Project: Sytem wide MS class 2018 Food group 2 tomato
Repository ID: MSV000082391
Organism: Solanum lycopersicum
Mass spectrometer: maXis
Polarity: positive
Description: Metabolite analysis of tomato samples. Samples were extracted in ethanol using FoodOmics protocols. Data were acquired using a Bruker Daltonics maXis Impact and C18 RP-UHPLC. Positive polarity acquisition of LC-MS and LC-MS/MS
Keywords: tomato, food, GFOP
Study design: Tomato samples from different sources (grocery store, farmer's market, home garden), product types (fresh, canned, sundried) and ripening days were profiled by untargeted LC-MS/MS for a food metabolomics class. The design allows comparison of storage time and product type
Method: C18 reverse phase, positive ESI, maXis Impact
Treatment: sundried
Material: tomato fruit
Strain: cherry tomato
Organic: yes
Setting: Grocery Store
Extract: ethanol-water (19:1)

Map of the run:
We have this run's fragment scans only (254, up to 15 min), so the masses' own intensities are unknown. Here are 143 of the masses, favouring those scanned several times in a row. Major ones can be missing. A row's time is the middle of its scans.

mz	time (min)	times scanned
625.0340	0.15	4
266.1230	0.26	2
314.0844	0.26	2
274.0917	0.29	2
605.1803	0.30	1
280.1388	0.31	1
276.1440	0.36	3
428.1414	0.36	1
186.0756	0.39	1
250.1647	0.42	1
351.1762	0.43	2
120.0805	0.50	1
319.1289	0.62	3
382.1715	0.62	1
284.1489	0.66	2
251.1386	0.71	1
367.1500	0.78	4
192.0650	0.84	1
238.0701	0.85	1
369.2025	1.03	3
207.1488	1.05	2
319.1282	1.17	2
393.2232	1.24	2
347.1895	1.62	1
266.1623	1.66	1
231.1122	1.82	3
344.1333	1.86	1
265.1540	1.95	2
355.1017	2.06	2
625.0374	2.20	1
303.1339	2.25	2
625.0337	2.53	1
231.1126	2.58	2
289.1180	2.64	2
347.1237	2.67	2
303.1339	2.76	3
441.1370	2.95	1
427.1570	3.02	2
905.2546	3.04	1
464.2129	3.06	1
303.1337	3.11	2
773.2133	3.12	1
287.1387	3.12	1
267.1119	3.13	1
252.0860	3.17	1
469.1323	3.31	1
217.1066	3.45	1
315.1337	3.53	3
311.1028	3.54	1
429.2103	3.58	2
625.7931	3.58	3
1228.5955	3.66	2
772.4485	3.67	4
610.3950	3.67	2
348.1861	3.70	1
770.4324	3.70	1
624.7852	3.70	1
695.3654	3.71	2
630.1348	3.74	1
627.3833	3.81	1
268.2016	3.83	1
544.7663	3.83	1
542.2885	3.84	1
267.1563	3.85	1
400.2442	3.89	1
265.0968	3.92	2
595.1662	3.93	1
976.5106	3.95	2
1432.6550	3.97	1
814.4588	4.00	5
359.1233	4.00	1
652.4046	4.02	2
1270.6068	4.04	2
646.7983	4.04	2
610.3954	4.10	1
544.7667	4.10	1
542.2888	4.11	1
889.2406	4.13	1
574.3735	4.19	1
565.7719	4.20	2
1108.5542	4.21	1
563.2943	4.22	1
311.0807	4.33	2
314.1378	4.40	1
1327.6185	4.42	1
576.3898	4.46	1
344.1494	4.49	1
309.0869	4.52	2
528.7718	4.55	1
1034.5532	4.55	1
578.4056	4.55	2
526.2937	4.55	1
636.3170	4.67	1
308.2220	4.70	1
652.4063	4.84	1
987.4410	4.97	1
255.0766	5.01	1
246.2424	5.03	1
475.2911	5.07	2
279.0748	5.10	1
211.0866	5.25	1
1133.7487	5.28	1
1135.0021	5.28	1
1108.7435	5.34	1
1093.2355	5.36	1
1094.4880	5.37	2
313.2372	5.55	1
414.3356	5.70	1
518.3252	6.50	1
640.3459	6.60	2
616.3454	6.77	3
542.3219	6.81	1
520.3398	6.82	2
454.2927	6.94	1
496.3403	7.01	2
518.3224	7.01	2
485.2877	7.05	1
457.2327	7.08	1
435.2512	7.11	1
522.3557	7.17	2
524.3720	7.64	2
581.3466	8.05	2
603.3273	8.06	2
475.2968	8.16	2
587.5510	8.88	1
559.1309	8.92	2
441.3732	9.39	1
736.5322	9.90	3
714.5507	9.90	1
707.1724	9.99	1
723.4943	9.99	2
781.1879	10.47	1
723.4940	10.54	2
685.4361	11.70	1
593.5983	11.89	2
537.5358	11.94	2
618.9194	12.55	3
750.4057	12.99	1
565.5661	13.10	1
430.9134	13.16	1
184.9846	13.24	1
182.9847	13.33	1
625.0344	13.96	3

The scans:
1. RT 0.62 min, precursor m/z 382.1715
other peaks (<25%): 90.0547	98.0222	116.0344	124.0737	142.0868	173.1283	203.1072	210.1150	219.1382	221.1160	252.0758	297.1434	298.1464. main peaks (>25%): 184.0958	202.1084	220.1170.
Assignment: Tentatively CC(C)(COC1OC(CO)C(O)C(O)C1O)C(O)C(=O)NCCC(=O)O or a related isomer (C15H27NO10, [M+H]+). Confidence 0.56. Likely class: Fatty Acyls.
Annotated peaks:
  221.1160: C13H17O3+
  220.1170: C9H18NO5+
  219.1382: C14H19O2+
  203.1072: C13H15O2+
  184.0958: C9H14NO3+
  142.0868: C7H12NO2+
  116.0344: C4H6NO3+
  90.0547: C3H8NO2+
Ranked candidates for C15H27NO10 [M+H]+:
  CC(C)(COC1OC(CO)C(O)C(O)C1O)C(O)C(=O)NCCC(=O)O, p=0.24
  something else, p=0.76

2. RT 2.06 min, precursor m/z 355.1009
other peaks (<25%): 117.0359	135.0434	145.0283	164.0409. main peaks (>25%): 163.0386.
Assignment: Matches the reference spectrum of Chlorogenic Acid. Formula C16H18O9, ion [M+H]+, structure O=C(C=Cc1ccc(O)c(O)c1)OC1CC(O)(C(=O)O)CC(O)C1O. The isomer Cryptochlorogenic acid (O=C(C=Cc1ccc(O)c(O)c1)OC1C(O)CC(O)(C(=O)O)CC1O) fits about as well. Belongs to Organic oxygen compounds > Organooxygen compounds.
Annotated peaks:
  163.0386: C9H7O3+
  145.0283: C9H5O2+
  135.0434: C8H7O2+

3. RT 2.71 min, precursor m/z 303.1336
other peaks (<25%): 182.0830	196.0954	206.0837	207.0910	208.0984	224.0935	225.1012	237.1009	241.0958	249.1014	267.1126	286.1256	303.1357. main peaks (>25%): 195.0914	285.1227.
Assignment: [M+H]+ of C16H18N2O4; best candidate, uncertain: Aspergillspin B, OCC(O)C(O)CC(O)c1nccc2c1[nH]c1ccccc12. Confidence 0.63.
Annotated peaks:
  303.1357: C16H19N2O4+ (precursor)
  285.1227: C16H17N2O3+ (H2O lost)
  225.1012: C14H13N2O+ (C2H6O3 lost)
  207.0910: C14H11N2+
  195.0914: C13H11N2+
Ranked candidates for C16H18N2O4 [M+H]+:
  Aspergillspin B, OCC(O)C(O)CC(O)c1nccc2c1[nH]c1ccccc12, p=0.63
  something else, p=0.37

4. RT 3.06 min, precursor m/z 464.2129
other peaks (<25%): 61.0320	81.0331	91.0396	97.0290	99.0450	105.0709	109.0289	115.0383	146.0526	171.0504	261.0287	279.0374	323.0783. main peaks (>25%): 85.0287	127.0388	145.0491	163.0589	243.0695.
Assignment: Tentatively OCC1OC(OCC2OC(OCCc3ccccc3)C(O)C(O)C2O)C(O)C(O)C1O or a related isomer (C20H30O11, [M+NH4]+). Confidence 0.52.
Annotated peaks:
  243.0695: C7H15O9+
  171.0504: C4H11O7+
  163.0589: C6H11O5+
  145.0491: C6H9O4+
  127.0388: C6H7O3+
  115.0383: C5H7O3+
  109.0289: C6H5O2+
  97.0290: C5H5O2+
  91.0396: C3H7O3+
  85.0287: C4H5O2+
  81.0331: C5H5O+
Ranked candidates for C20H30O11 [M+NH4]+:
  OCC1OC(OCC2OC(OCCc3ccccc3)C(O)C(O)C2O)C(O)C(O)C1O, p=0.26
  Phenethyl sophoroside, OCC1OC(OC2C(OCCc3ccccc3)OC(CO)C(O)C2O)C(O)C(O)C1O, p=0.05
  CC(OC1OC(COC2OC(CO)C(O)C(O)C2O)C(O)C(O)C1O)c1ccccc1, p=0.03
  something else, p=0.66

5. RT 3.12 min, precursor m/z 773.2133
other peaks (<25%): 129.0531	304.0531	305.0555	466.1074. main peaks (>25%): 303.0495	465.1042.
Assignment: Tentatively CC1OC(OCC2OC(Oc3cc(O)c4c(=O)c(OC5OC(CO)C(O)C(O)C5O)c(-c5ccc(O)c(O)c5)oc4c3)C(O)C(O)C2O)C(O)C(O)C1O or a related isomer (C33H40O21, [M+H]+). Confidence 0.53. Likely class: Flavonoids.
Annotated peaks:
  303.0495: C15H11O7+

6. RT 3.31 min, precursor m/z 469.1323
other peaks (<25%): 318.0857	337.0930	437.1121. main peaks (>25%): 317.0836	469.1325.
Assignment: Tentatively Gaultherin, COC(=O)c1ccccc1OC1OC(COC2OCC(O)C(O)C2O)C(O)C(O)C1O or a related isomer (C19H26O12, [M+Na]+). Confidence 0.63.
Annotated peaks:
  469.1325: C19H26NaO12+ (precursor)
  317.0836: C11H18NaO9+
Ranked candidates for C19H26O12 [M+Na]+:
  Gaultherin, COC(=O)c1ccccc1OC1OC(COC2OCC(O)C(O)C2O)C(O)C(O)C1O, p=0.10
  something else, p=0.90

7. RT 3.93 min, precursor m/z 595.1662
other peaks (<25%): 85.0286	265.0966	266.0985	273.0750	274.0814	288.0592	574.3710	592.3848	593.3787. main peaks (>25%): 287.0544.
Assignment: Tentatively Cyanidin-3-O-rutinoside, CC1OC(OCC2OC(Oc3cc4c(O)cc(O)cc4[o+]c3-c3ccc(O)c(O)c3)C(O)C(O)C2O)C(O)C(O)C1O or a related isomer (C27H31O15, [M]+). Confidence 0.55. Likely class: Flavonoids.
Annotated peaks:
  287.0544: C15H11O6+
  273.0750: C15H13O5+

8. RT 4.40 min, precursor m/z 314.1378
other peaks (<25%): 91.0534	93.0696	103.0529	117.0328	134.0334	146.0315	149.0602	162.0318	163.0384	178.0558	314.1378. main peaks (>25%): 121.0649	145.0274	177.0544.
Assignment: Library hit: feruloyltyramine; C18H19NO4; [M+H]+; COc1cc(C=CC(O)=NCCc2ccc(O)cc2)ccc1O. Belongs to Phenols.
Annotated peaks:
  314.1378: C18H20NO4+ (precursor)
  177.0544: C10H9O3+
  163.0384: C9H7O3+
  149.0602: C9H9O2+
  145.0274: C9H5O2+
  121.0649: C8H9O+
  117.0328: C8H5O+
  93.0696: C7H9+
  91.0534: C7H7+ benzyl/tropylium

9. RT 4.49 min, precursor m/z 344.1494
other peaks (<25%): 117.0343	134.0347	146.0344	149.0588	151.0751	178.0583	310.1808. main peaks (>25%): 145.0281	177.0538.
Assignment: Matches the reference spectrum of n-feruloyl-3-methoxytyramine. Formula C19H21NO5, ion [M+H]+, structure COc1cc(C=CC(O)=NCCc2ccc(O)c(OC)c2)ccc1O. Compound class: Cinnamic acids and derivatives.
Annotated peaks:
  177.0538: C10H9O3+
  151.0751: C9H11O2+
  149.0588: C9H9O2+
  145.0281: C9H5O2+

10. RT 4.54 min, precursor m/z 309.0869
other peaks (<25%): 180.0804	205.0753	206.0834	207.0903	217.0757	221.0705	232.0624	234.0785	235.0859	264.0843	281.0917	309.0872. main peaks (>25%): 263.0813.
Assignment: [M+H]+ of C17H12N2O4, probably Flazin, O=C(O)c1cc2c([nH]c3ccccc32)c(-c2ccc(CO)o2)n1. Confidence 0.81. Likely class: Harmala alkaloids.
Annotated peaks:
  309.0872: C17H13N2O4+ (precursor)
  281.0917: C16H13N2O3+ (CO lost)
  263.0813: C16H11N2O2+ (CH2O2 lost)
  235.0859: C15H11N2O+ (C2H2O3 lost)
  207.0903: C14H11N2+
  206.0834: C14H10N2+•
  205.0753: C14H9N2+
  180.0804: C13H10N+
Ranked candidates for C17H12N2O4 [M+H]+:
  Flazin, O=C(O)c1cc2c([nH]c3ccccc32)c(-c2ccc(CO)o2)n1, p=0.81
  something else, p=0.19

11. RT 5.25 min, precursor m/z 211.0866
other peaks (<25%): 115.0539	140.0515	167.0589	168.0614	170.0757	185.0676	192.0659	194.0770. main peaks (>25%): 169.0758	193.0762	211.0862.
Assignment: [M+H]+ of 1-acetyl beta carboline (C13H10N2O); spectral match. CC(=O)c1nccc2c1[nH]c1ccccc12. Belongs to Alkaloids and derivatives / Harmala alkaloids.
Annotated peaks:
  211.0862: C13H11N2O+ (precursor)
  193.0762: C13H9N2+ (H2O lost)
  169.0758: C11H9N2+ (C2H2O lost)

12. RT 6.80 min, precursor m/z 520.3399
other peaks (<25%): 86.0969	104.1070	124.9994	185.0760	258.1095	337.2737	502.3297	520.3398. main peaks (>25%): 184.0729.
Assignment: Lipid: LPC 18:2 (C26H50NO7P, [M+H]+).
Annotated peaks:
  520.3398: C26H51NO7P+ (precursor)
  184.0729: C5H15NO4P+
  124.9994: C2H6O4P+
  104.1070: C5H14NO+
  86.0969: C5H12N+

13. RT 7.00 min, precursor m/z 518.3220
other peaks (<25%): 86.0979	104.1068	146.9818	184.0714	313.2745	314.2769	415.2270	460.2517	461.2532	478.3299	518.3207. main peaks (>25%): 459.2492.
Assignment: Level 3: C24H50NO7P | [M+Na]+ | LPC 16:0 or isomer. (lysophosphatidylcholine).
Annotated peaks:
  518.3207: C24H50NNaO7P+ (precursor)
  459.2492: C21H41NaO7P+ (C3H9N lost)
  313.2745: C19H37O3+
  146.9818: C2H5NaO4P+
  104.1068: C5H14NO+

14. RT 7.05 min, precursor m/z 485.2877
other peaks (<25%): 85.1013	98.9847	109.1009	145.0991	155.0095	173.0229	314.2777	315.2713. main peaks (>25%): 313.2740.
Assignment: C22H45O9P, seen as [M+H]+: LPG 16:0. Branching and the place of the chain on the backbone are not determined.
Annotated peaks:
  313.2740: C19H37O3+
  155.0095: C3H8O5P+
  109.1009: C8H13+

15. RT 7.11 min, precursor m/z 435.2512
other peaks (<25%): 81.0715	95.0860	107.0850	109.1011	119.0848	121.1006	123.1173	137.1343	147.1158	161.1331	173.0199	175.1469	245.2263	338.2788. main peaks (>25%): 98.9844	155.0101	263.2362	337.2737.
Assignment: Tentatively the lipid LPA 18:2 (C21H39O7P, [M+H]+). Confidence 0.58.
Annotated peaks:
  337.2737: C21H37O3+ (H3PO4 lost)
  263.2362: C18H31O+
  245.2263: C18H29+
  175.1469: C13H19+
  173.0199: C3H10O6P+
  161.1331: C12H17+
  155.0101: C3H8O5P+
  147.1158: C11H15+
  123.1173: C9H15+
  121.1006: C9H13+
  119.0848: C9H11+
  109.1011: C8H13+
  107.0850: C8H11+
  98.9844: H4O4P+
  95.0860: C7H11+

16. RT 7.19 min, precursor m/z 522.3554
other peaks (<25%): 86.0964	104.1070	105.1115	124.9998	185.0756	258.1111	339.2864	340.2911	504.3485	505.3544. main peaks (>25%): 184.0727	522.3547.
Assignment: LPC 18:1, C26H52NO7P, [M+H]+; lysophosphatidylcholine by its class-specific fragments. The chain is known only by its carbons and double bonds.
Annotated peaks:
  522.3547: C26H53NO7P+ (precursor)
  184.0727: C5H15NO4P+
  124.9998: C2H6O4P+
  104.1070: C5H14NO+

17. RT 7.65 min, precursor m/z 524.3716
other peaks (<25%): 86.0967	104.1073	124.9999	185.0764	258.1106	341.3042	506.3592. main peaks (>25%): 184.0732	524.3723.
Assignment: LPC 18:0, C26H54NO7P, [M+H]+; lysophosphatidylcholine by its class-specific fragments. Branching and the place of the chain on the backbone are not determined.
Annotated peaks:
  524.3723: C26H55NO7P+ (precursor)
  506.3592: C26H53NO6P+ (H2O lost)
  184.0732: C5H15NO4P+
  124.9999: C2H6O4P+
  104.1073: C5H14NO+

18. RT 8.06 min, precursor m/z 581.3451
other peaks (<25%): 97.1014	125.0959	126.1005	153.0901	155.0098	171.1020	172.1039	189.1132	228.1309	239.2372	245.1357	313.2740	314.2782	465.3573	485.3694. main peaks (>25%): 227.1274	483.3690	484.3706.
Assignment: Tentatively the lipid PA 25:1;O2 (C28H53O10P, [M+H]+). Confidence 0.98.
Annotated peaks:
  483.3690: C28H51O6+ (H3PO4 lost)
  313.2740: C19H37O3+
  239.2372: C16H31O+
  227.1274: C12H19O4+
  171.1020: C9H15O3+
  155.0098: C3H8O5P+
  153.0901: C9H13O2+
  125.0959: C8H13O+
  97.1014: C7H13+

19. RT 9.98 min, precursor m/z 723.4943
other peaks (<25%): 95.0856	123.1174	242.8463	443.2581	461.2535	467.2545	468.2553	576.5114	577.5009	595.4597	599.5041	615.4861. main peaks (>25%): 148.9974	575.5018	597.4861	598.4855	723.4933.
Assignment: Tentatively CCCCCC=CCC=CCCCCCCCC(=O)OCC(COP(=O)(O)OCC)OC(=O)CCCCCCCCCCCCCCC or a related isomer (C39H73O8P, [M+Na]+). Confidence 0.53. Likely class: Glycerophospholipids.
Annotated peaks:
  723.4933: C39H73NaO8P+ (precursor)
  615.4861: C37H69NaO3P+
  576.5114: C37H68O4+•
  467.2545: C23H41NaO6P+
  148.9974: C2H7NaO4P+
  123.1174: C9H15+
  95.0856: C7H11+

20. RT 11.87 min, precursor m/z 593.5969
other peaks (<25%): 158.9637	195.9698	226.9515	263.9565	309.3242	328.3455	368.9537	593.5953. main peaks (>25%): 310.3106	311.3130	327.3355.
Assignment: Likely CCCCCCCCCCCCCCCCCC(=O)NCCNC(=O)CCCCCCCCCCCCCCCCC or a close isomer (C38H76N2O2, [M+H]+). Confidence 0.74. Likely class: Fatty Acyls.
Annotated peaks:
  593.5953: C38H77N2O2+ (precursor)
  327.3355: C20H43N2O+
  310.3106: C20H40NO+

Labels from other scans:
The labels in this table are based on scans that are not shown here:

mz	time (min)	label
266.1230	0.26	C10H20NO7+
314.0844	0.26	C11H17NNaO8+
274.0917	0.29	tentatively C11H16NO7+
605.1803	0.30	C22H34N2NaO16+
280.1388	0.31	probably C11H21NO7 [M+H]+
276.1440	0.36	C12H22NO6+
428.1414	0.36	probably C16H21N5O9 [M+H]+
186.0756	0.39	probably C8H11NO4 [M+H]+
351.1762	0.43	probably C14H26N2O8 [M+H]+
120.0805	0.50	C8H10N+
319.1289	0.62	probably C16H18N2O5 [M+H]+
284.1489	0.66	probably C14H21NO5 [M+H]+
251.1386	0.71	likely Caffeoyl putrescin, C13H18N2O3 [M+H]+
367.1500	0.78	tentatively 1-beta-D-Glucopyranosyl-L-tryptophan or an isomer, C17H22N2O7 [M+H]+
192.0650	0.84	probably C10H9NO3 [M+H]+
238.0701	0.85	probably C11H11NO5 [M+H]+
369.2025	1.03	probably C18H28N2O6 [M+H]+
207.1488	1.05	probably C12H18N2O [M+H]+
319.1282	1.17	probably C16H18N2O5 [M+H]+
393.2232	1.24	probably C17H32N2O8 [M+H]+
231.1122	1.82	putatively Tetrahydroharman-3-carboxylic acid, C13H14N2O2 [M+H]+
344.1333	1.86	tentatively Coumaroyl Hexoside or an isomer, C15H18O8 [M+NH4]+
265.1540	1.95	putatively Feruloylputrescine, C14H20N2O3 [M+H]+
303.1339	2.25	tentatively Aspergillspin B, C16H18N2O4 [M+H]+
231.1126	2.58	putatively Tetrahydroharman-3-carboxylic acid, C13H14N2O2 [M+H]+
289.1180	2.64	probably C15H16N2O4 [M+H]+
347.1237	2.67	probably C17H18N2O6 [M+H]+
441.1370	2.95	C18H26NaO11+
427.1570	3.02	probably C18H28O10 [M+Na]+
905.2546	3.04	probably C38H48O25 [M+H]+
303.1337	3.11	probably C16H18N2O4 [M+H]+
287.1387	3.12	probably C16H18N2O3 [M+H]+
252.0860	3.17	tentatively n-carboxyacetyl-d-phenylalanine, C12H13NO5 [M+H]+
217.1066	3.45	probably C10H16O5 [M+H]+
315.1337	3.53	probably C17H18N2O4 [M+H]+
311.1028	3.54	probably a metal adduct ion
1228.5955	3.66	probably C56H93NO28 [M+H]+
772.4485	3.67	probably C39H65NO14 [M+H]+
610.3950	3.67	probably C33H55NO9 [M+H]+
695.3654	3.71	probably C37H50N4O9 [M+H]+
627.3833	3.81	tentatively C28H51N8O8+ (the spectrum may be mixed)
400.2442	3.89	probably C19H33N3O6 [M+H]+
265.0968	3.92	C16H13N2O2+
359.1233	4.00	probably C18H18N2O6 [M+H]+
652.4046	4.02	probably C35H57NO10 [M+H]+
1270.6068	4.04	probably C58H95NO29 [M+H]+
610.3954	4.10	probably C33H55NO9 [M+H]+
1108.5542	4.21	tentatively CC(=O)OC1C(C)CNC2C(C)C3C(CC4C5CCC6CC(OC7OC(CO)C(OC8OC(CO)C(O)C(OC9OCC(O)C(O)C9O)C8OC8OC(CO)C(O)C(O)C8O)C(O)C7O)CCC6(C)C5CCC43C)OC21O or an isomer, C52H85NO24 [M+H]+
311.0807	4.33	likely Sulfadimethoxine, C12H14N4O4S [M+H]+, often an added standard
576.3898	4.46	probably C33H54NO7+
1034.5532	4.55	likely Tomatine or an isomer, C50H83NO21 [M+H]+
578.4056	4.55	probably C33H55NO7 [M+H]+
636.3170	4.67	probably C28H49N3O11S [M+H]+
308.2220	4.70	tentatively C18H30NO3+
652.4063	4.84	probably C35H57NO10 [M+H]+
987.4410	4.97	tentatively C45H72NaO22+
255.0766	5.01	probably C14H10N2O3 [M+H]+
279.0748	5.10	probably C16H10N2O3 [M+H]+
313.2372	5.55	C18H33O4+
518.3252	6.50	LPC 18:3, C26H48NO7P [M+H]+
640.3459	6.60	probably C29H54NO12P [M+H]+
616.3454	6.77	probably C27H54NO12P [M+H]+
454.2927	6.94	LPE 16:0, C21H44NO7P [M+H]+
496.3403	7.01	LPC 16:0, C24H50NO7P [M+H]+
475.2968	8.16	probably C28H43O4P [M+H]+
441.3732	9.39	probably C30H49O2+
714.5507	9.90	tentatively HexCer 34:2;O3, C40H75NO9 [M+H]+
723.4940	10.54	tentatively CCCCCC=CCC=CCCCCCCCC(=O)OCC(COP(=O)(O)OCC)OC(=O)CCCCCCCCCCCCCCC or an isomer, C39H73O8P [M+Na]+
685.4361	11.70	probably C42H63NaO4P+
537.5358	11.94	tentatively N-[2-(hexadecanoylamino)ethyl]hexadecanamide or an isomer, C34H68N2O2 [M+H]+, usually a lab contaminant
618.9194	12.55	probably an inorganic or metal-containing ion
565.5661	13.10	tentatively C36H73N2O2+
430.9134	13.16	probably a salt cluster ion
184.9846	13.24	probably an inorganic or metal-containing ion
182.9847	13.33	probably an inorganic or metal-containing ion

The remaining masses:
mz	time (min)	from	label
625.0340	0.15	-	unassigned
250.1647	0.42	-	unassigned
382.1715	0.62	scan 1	tentatively CC(C)(COC1OC(CO)C(O)C(O)C1O)C(O)C(=O)NCCC(=O)O or an isomer, C15H27NO10 [M+H]+
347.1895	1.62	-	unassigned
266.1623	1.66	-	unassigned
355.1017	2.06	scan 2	putatively Chlorogenic Acid or an isomer, C16H18O9 [M+H]+
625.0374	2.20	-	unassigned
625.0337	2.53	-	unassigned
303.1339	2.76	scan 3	tentatively Aspergillspin B, C16H18N2O4 [M+H]+
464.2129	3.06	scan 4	tentatively OCC1OC(OCC2OC(OCCc3ccccc3)C(O)C(O)C2O)C(O)C(O)C1O or an isomer, C20H30O11 [M+NH4]+
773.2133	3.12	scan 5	tentatively CC1OC(OCC2OC(Oc3cc(O)c4c(=O)c(OC5OC(CO)C(O)C(O)C5O)c(-c5ccc(O)c(O)c5)oc4c3)C(O)C(O)C2O)C(O)C(O)C1O or an isomer, C33H40O21 [M+H]+
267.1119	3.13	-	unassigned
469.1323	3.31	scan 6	tentatively Gaultherin or an isomer, C19H26O12 [M+Na]+
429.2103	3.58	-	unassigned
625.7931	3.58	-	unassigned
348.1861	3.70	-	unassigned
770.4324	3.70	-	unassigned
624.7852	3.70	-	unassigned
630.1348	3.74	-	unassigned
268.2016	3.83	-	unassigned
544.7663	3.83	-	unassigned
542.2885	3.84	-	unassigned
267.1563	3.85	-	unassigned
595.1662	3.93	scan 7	tentatively Cyanidin-3-O-rutinoside or an isomer, C27H31O15 [M]+
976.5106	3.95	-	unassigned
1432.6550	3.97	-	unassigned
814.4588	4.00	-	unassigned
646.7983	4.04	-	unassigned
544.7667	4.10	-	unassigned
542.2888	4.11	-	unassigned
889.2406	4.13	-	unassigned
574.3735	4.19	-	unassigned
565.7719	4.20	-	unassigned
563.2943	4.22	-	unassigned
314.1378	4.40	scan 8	putatively feruloyltyramine, C18H19NO4 [M+H]+
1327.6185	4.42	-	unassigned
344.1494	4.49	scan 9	putatively n-feruloyl-3-methoxytyramine, C19H21NO5 [M+H]+
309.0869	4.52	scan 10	likely Flazin, C17H12N2O4 [M+H]+
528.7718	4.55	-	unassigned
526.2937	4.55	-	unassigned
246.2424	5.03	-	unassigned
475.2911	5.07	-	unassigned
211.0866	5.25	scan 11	putatively 1-acetyl beta carboline, C13H10N2O [M+H]+
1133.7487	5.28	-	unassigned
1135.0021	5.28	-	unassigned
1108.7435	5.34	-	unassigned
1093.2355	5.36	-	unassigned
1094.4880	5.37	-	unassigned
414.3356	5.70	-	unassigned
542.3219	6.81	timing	probably [M+Na]+ of the molecule that gives 520.3398 (LPC 18:2)
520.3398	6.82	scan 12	LPC 18:2, C26H50NO7P [M+H]+
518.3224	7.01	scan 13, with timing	probably [M+Na]+ of the molecule that gives 496.3403 (LPC 16:0)
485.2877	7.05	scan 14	putatively LPG 16:0, C22H45O9P [M+H]+
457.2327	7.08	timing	probably [M+Na]+ of the molecule that gives 435.2512 (tentatively LPA 18:2)
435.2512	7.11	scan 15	tentatively LPA 18:2, C21H39O7P [M+H]+
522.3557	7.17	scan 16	LPC 18:1, C26H52NO7P [M+H]+
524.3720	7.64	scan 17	LPC 18:0, C26H54NO7P [M+H]+
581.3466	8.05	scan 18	tentatively PA 25:1;O2, C28H53O10P [M+H]+
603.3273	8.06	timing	probably [M+Na]+ of the molecule that gives 581.3466 (tentatively PA 25:1;O2)
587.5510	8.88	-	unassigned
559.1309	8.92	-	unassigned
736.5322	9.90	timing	probably [M+Na]+ of the molecule that gives 714.5507 (tentatively HexCer 34:2;O3)
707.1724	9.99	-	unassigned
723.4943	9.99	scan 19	tentatively CCCCCC=CCC=CCCCCCCCC(=O)OCC(COP(=O)(O)OCC)OC(=O)CCCCCCCCCCCCCCC or an isomer, C39H73O8P [M+Na]+
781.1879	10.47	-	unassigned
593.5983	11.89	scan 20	likely CCCCCCCCCCCCCCCCCC(=O)NCCNC(=O)CCCCCCCCCCCCCCCCC or an isomer, C38H76N2O2 [M+H]+, usually a lab contaminant
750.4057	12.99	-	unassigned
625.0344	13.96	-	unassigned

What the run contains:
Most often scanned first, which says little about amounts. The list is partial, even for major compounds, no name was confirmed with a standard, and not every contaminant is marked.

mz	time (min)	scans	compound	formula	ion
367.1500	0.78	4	tentatively 1-beta-D-Glucopyranosyl-L-tryptophan or an isomer	C17H22N2O7	[M+H]+
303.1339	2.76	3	tentatively Aspergillspin B	C16H18N2O4	[M+H]+
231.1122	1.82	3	putatively Tetrahydroharman-3-carboxylic acid	C13H14N2O2	[M+H]+
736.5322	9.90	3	tentatively HexCer 34:2;O3	C40H75NO9	probably [M+Na]+
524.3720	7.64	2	LPC 18:0	C26H54NO7P	[M+H]+
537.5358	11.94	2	tentatively N-[2-(hexadecanoylamino)ethyl]hexadecanamide or an isomer, usually a lab contaminant	C34H68N2O2	[M+H]+
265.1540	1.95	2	putatively Feruloylputrescine	C14H20N2O3	[M+H]+
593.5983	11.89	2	likely CCCCCCCCCCCCCCCCCC(=O)NCCNC(=O)CCCCCCCCCCCCCCCCC or an isomer, usually a lab contaminant	C38H76N2O2	[M+H]+
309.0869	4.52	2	likely Flazin	C17H12N2O4	[M+H]+
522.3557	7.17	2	LPC 18:1	C26H52NO7P	[M+H]+
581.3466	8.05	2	tentatively PA 25:1;O2	C28H53O10P	[M+H]+
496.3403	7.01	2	LPC 16:0	C24H50NO7P	[M+H]+
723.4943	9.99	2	tentatively CCCCCC=CCC=CCCCCCCCC(=O)OCC(COP(=O)(O)OCC)OC(=O)CCCCCCCCCCCCCCC or an isomer	C39H73O8P	[M+Na]+
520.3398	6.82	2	LPC 18:2	C26H50NO7P	[M+H]+
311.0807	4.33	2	likely Sulfadimethoxine, often an added standard	C12H14N4O4S	[M+H]+
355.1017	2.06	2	putatively Chlorogenic Acid or an isomer	C16H18O9	[M+H]+
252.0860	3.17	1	tentatively n-carboxyacetyl-d-phenylalanine	C12H13NO5	[M+H]+
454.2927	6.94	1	LPE 16:0	C21H44NO7P	[M+H]+
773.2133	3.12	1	tentatively CC1OC(OCC2OC(Oc3cc(O)c4c(=O)c(OC5OC(CO)C(O)C(O)C5O)c(-c5ccc(O)c(O)c5)oc4c3)C(O)C(O)C2O)C(O)C(O)C1O or an isomer	C33H40O21	[M+H]+
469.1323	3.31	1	tentatively Gaultherin or an isomer	C19H26O12	[M+Na]+
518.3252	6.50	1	LPC 18:3	C26H48NO7P	[M+H]+
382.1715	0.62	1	tentatively CC(C)(COC1OC(CO)C(O)C(O)C1O)C(O)C(=O)NCCC(=O)O or an isomer	C15H27NO10	[M+H]+
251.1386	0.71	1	likely Caffeoyl putrescin	C13H18N2O3	[M+H]+
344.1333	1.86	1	tentatively Coumaroyl Hexoside or an isomer	C15H18O8	[M+NH4]+
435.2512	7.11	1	tentatively LPA 18:2	C21H39O7P	[M+H]+
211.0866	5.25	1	putatively 1-acetyl beta carboline	C13H10N2O	[M+H]+
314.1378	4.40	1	putatively feruloyltyramine	C18H19NO4	[M+H]+
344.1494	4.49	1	putatively n-feruloyl-3-methoxytyramine	C19H21NO5	[M+H]+
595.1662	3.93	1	tentatively Cyanidin-3-O-rutinoside or an isomer	C27H31O15	[M]+
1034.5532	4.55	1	likely Tomatine or an isomer	C50H83NO21	[M+H]+
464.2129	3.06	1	tentatively OCC1OC(OCC2OC(OCCc3ccccc3)C(O)C(O)C2O)C(O)C(O)C1O or an isomer	C20H30O11	[M+NH4]+
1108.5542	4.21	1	tentatively CC(=O)OC1C(C)CNC2C(C)C3C(CC4C5CCC6CC(OC7OC(CO)C(OC8OC(CO)C(O)C(OC9OCC(O)C(O)C9O)C8OC8OC(CO)C(O)C(O)C8O)C(O)C7O)CCC6(C)C5CCC43C)OC21O or an isomer	C52H85NO24	[M+H]+
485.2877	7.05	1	putatively LPG 16:0	C22H45O9P	[M+H]+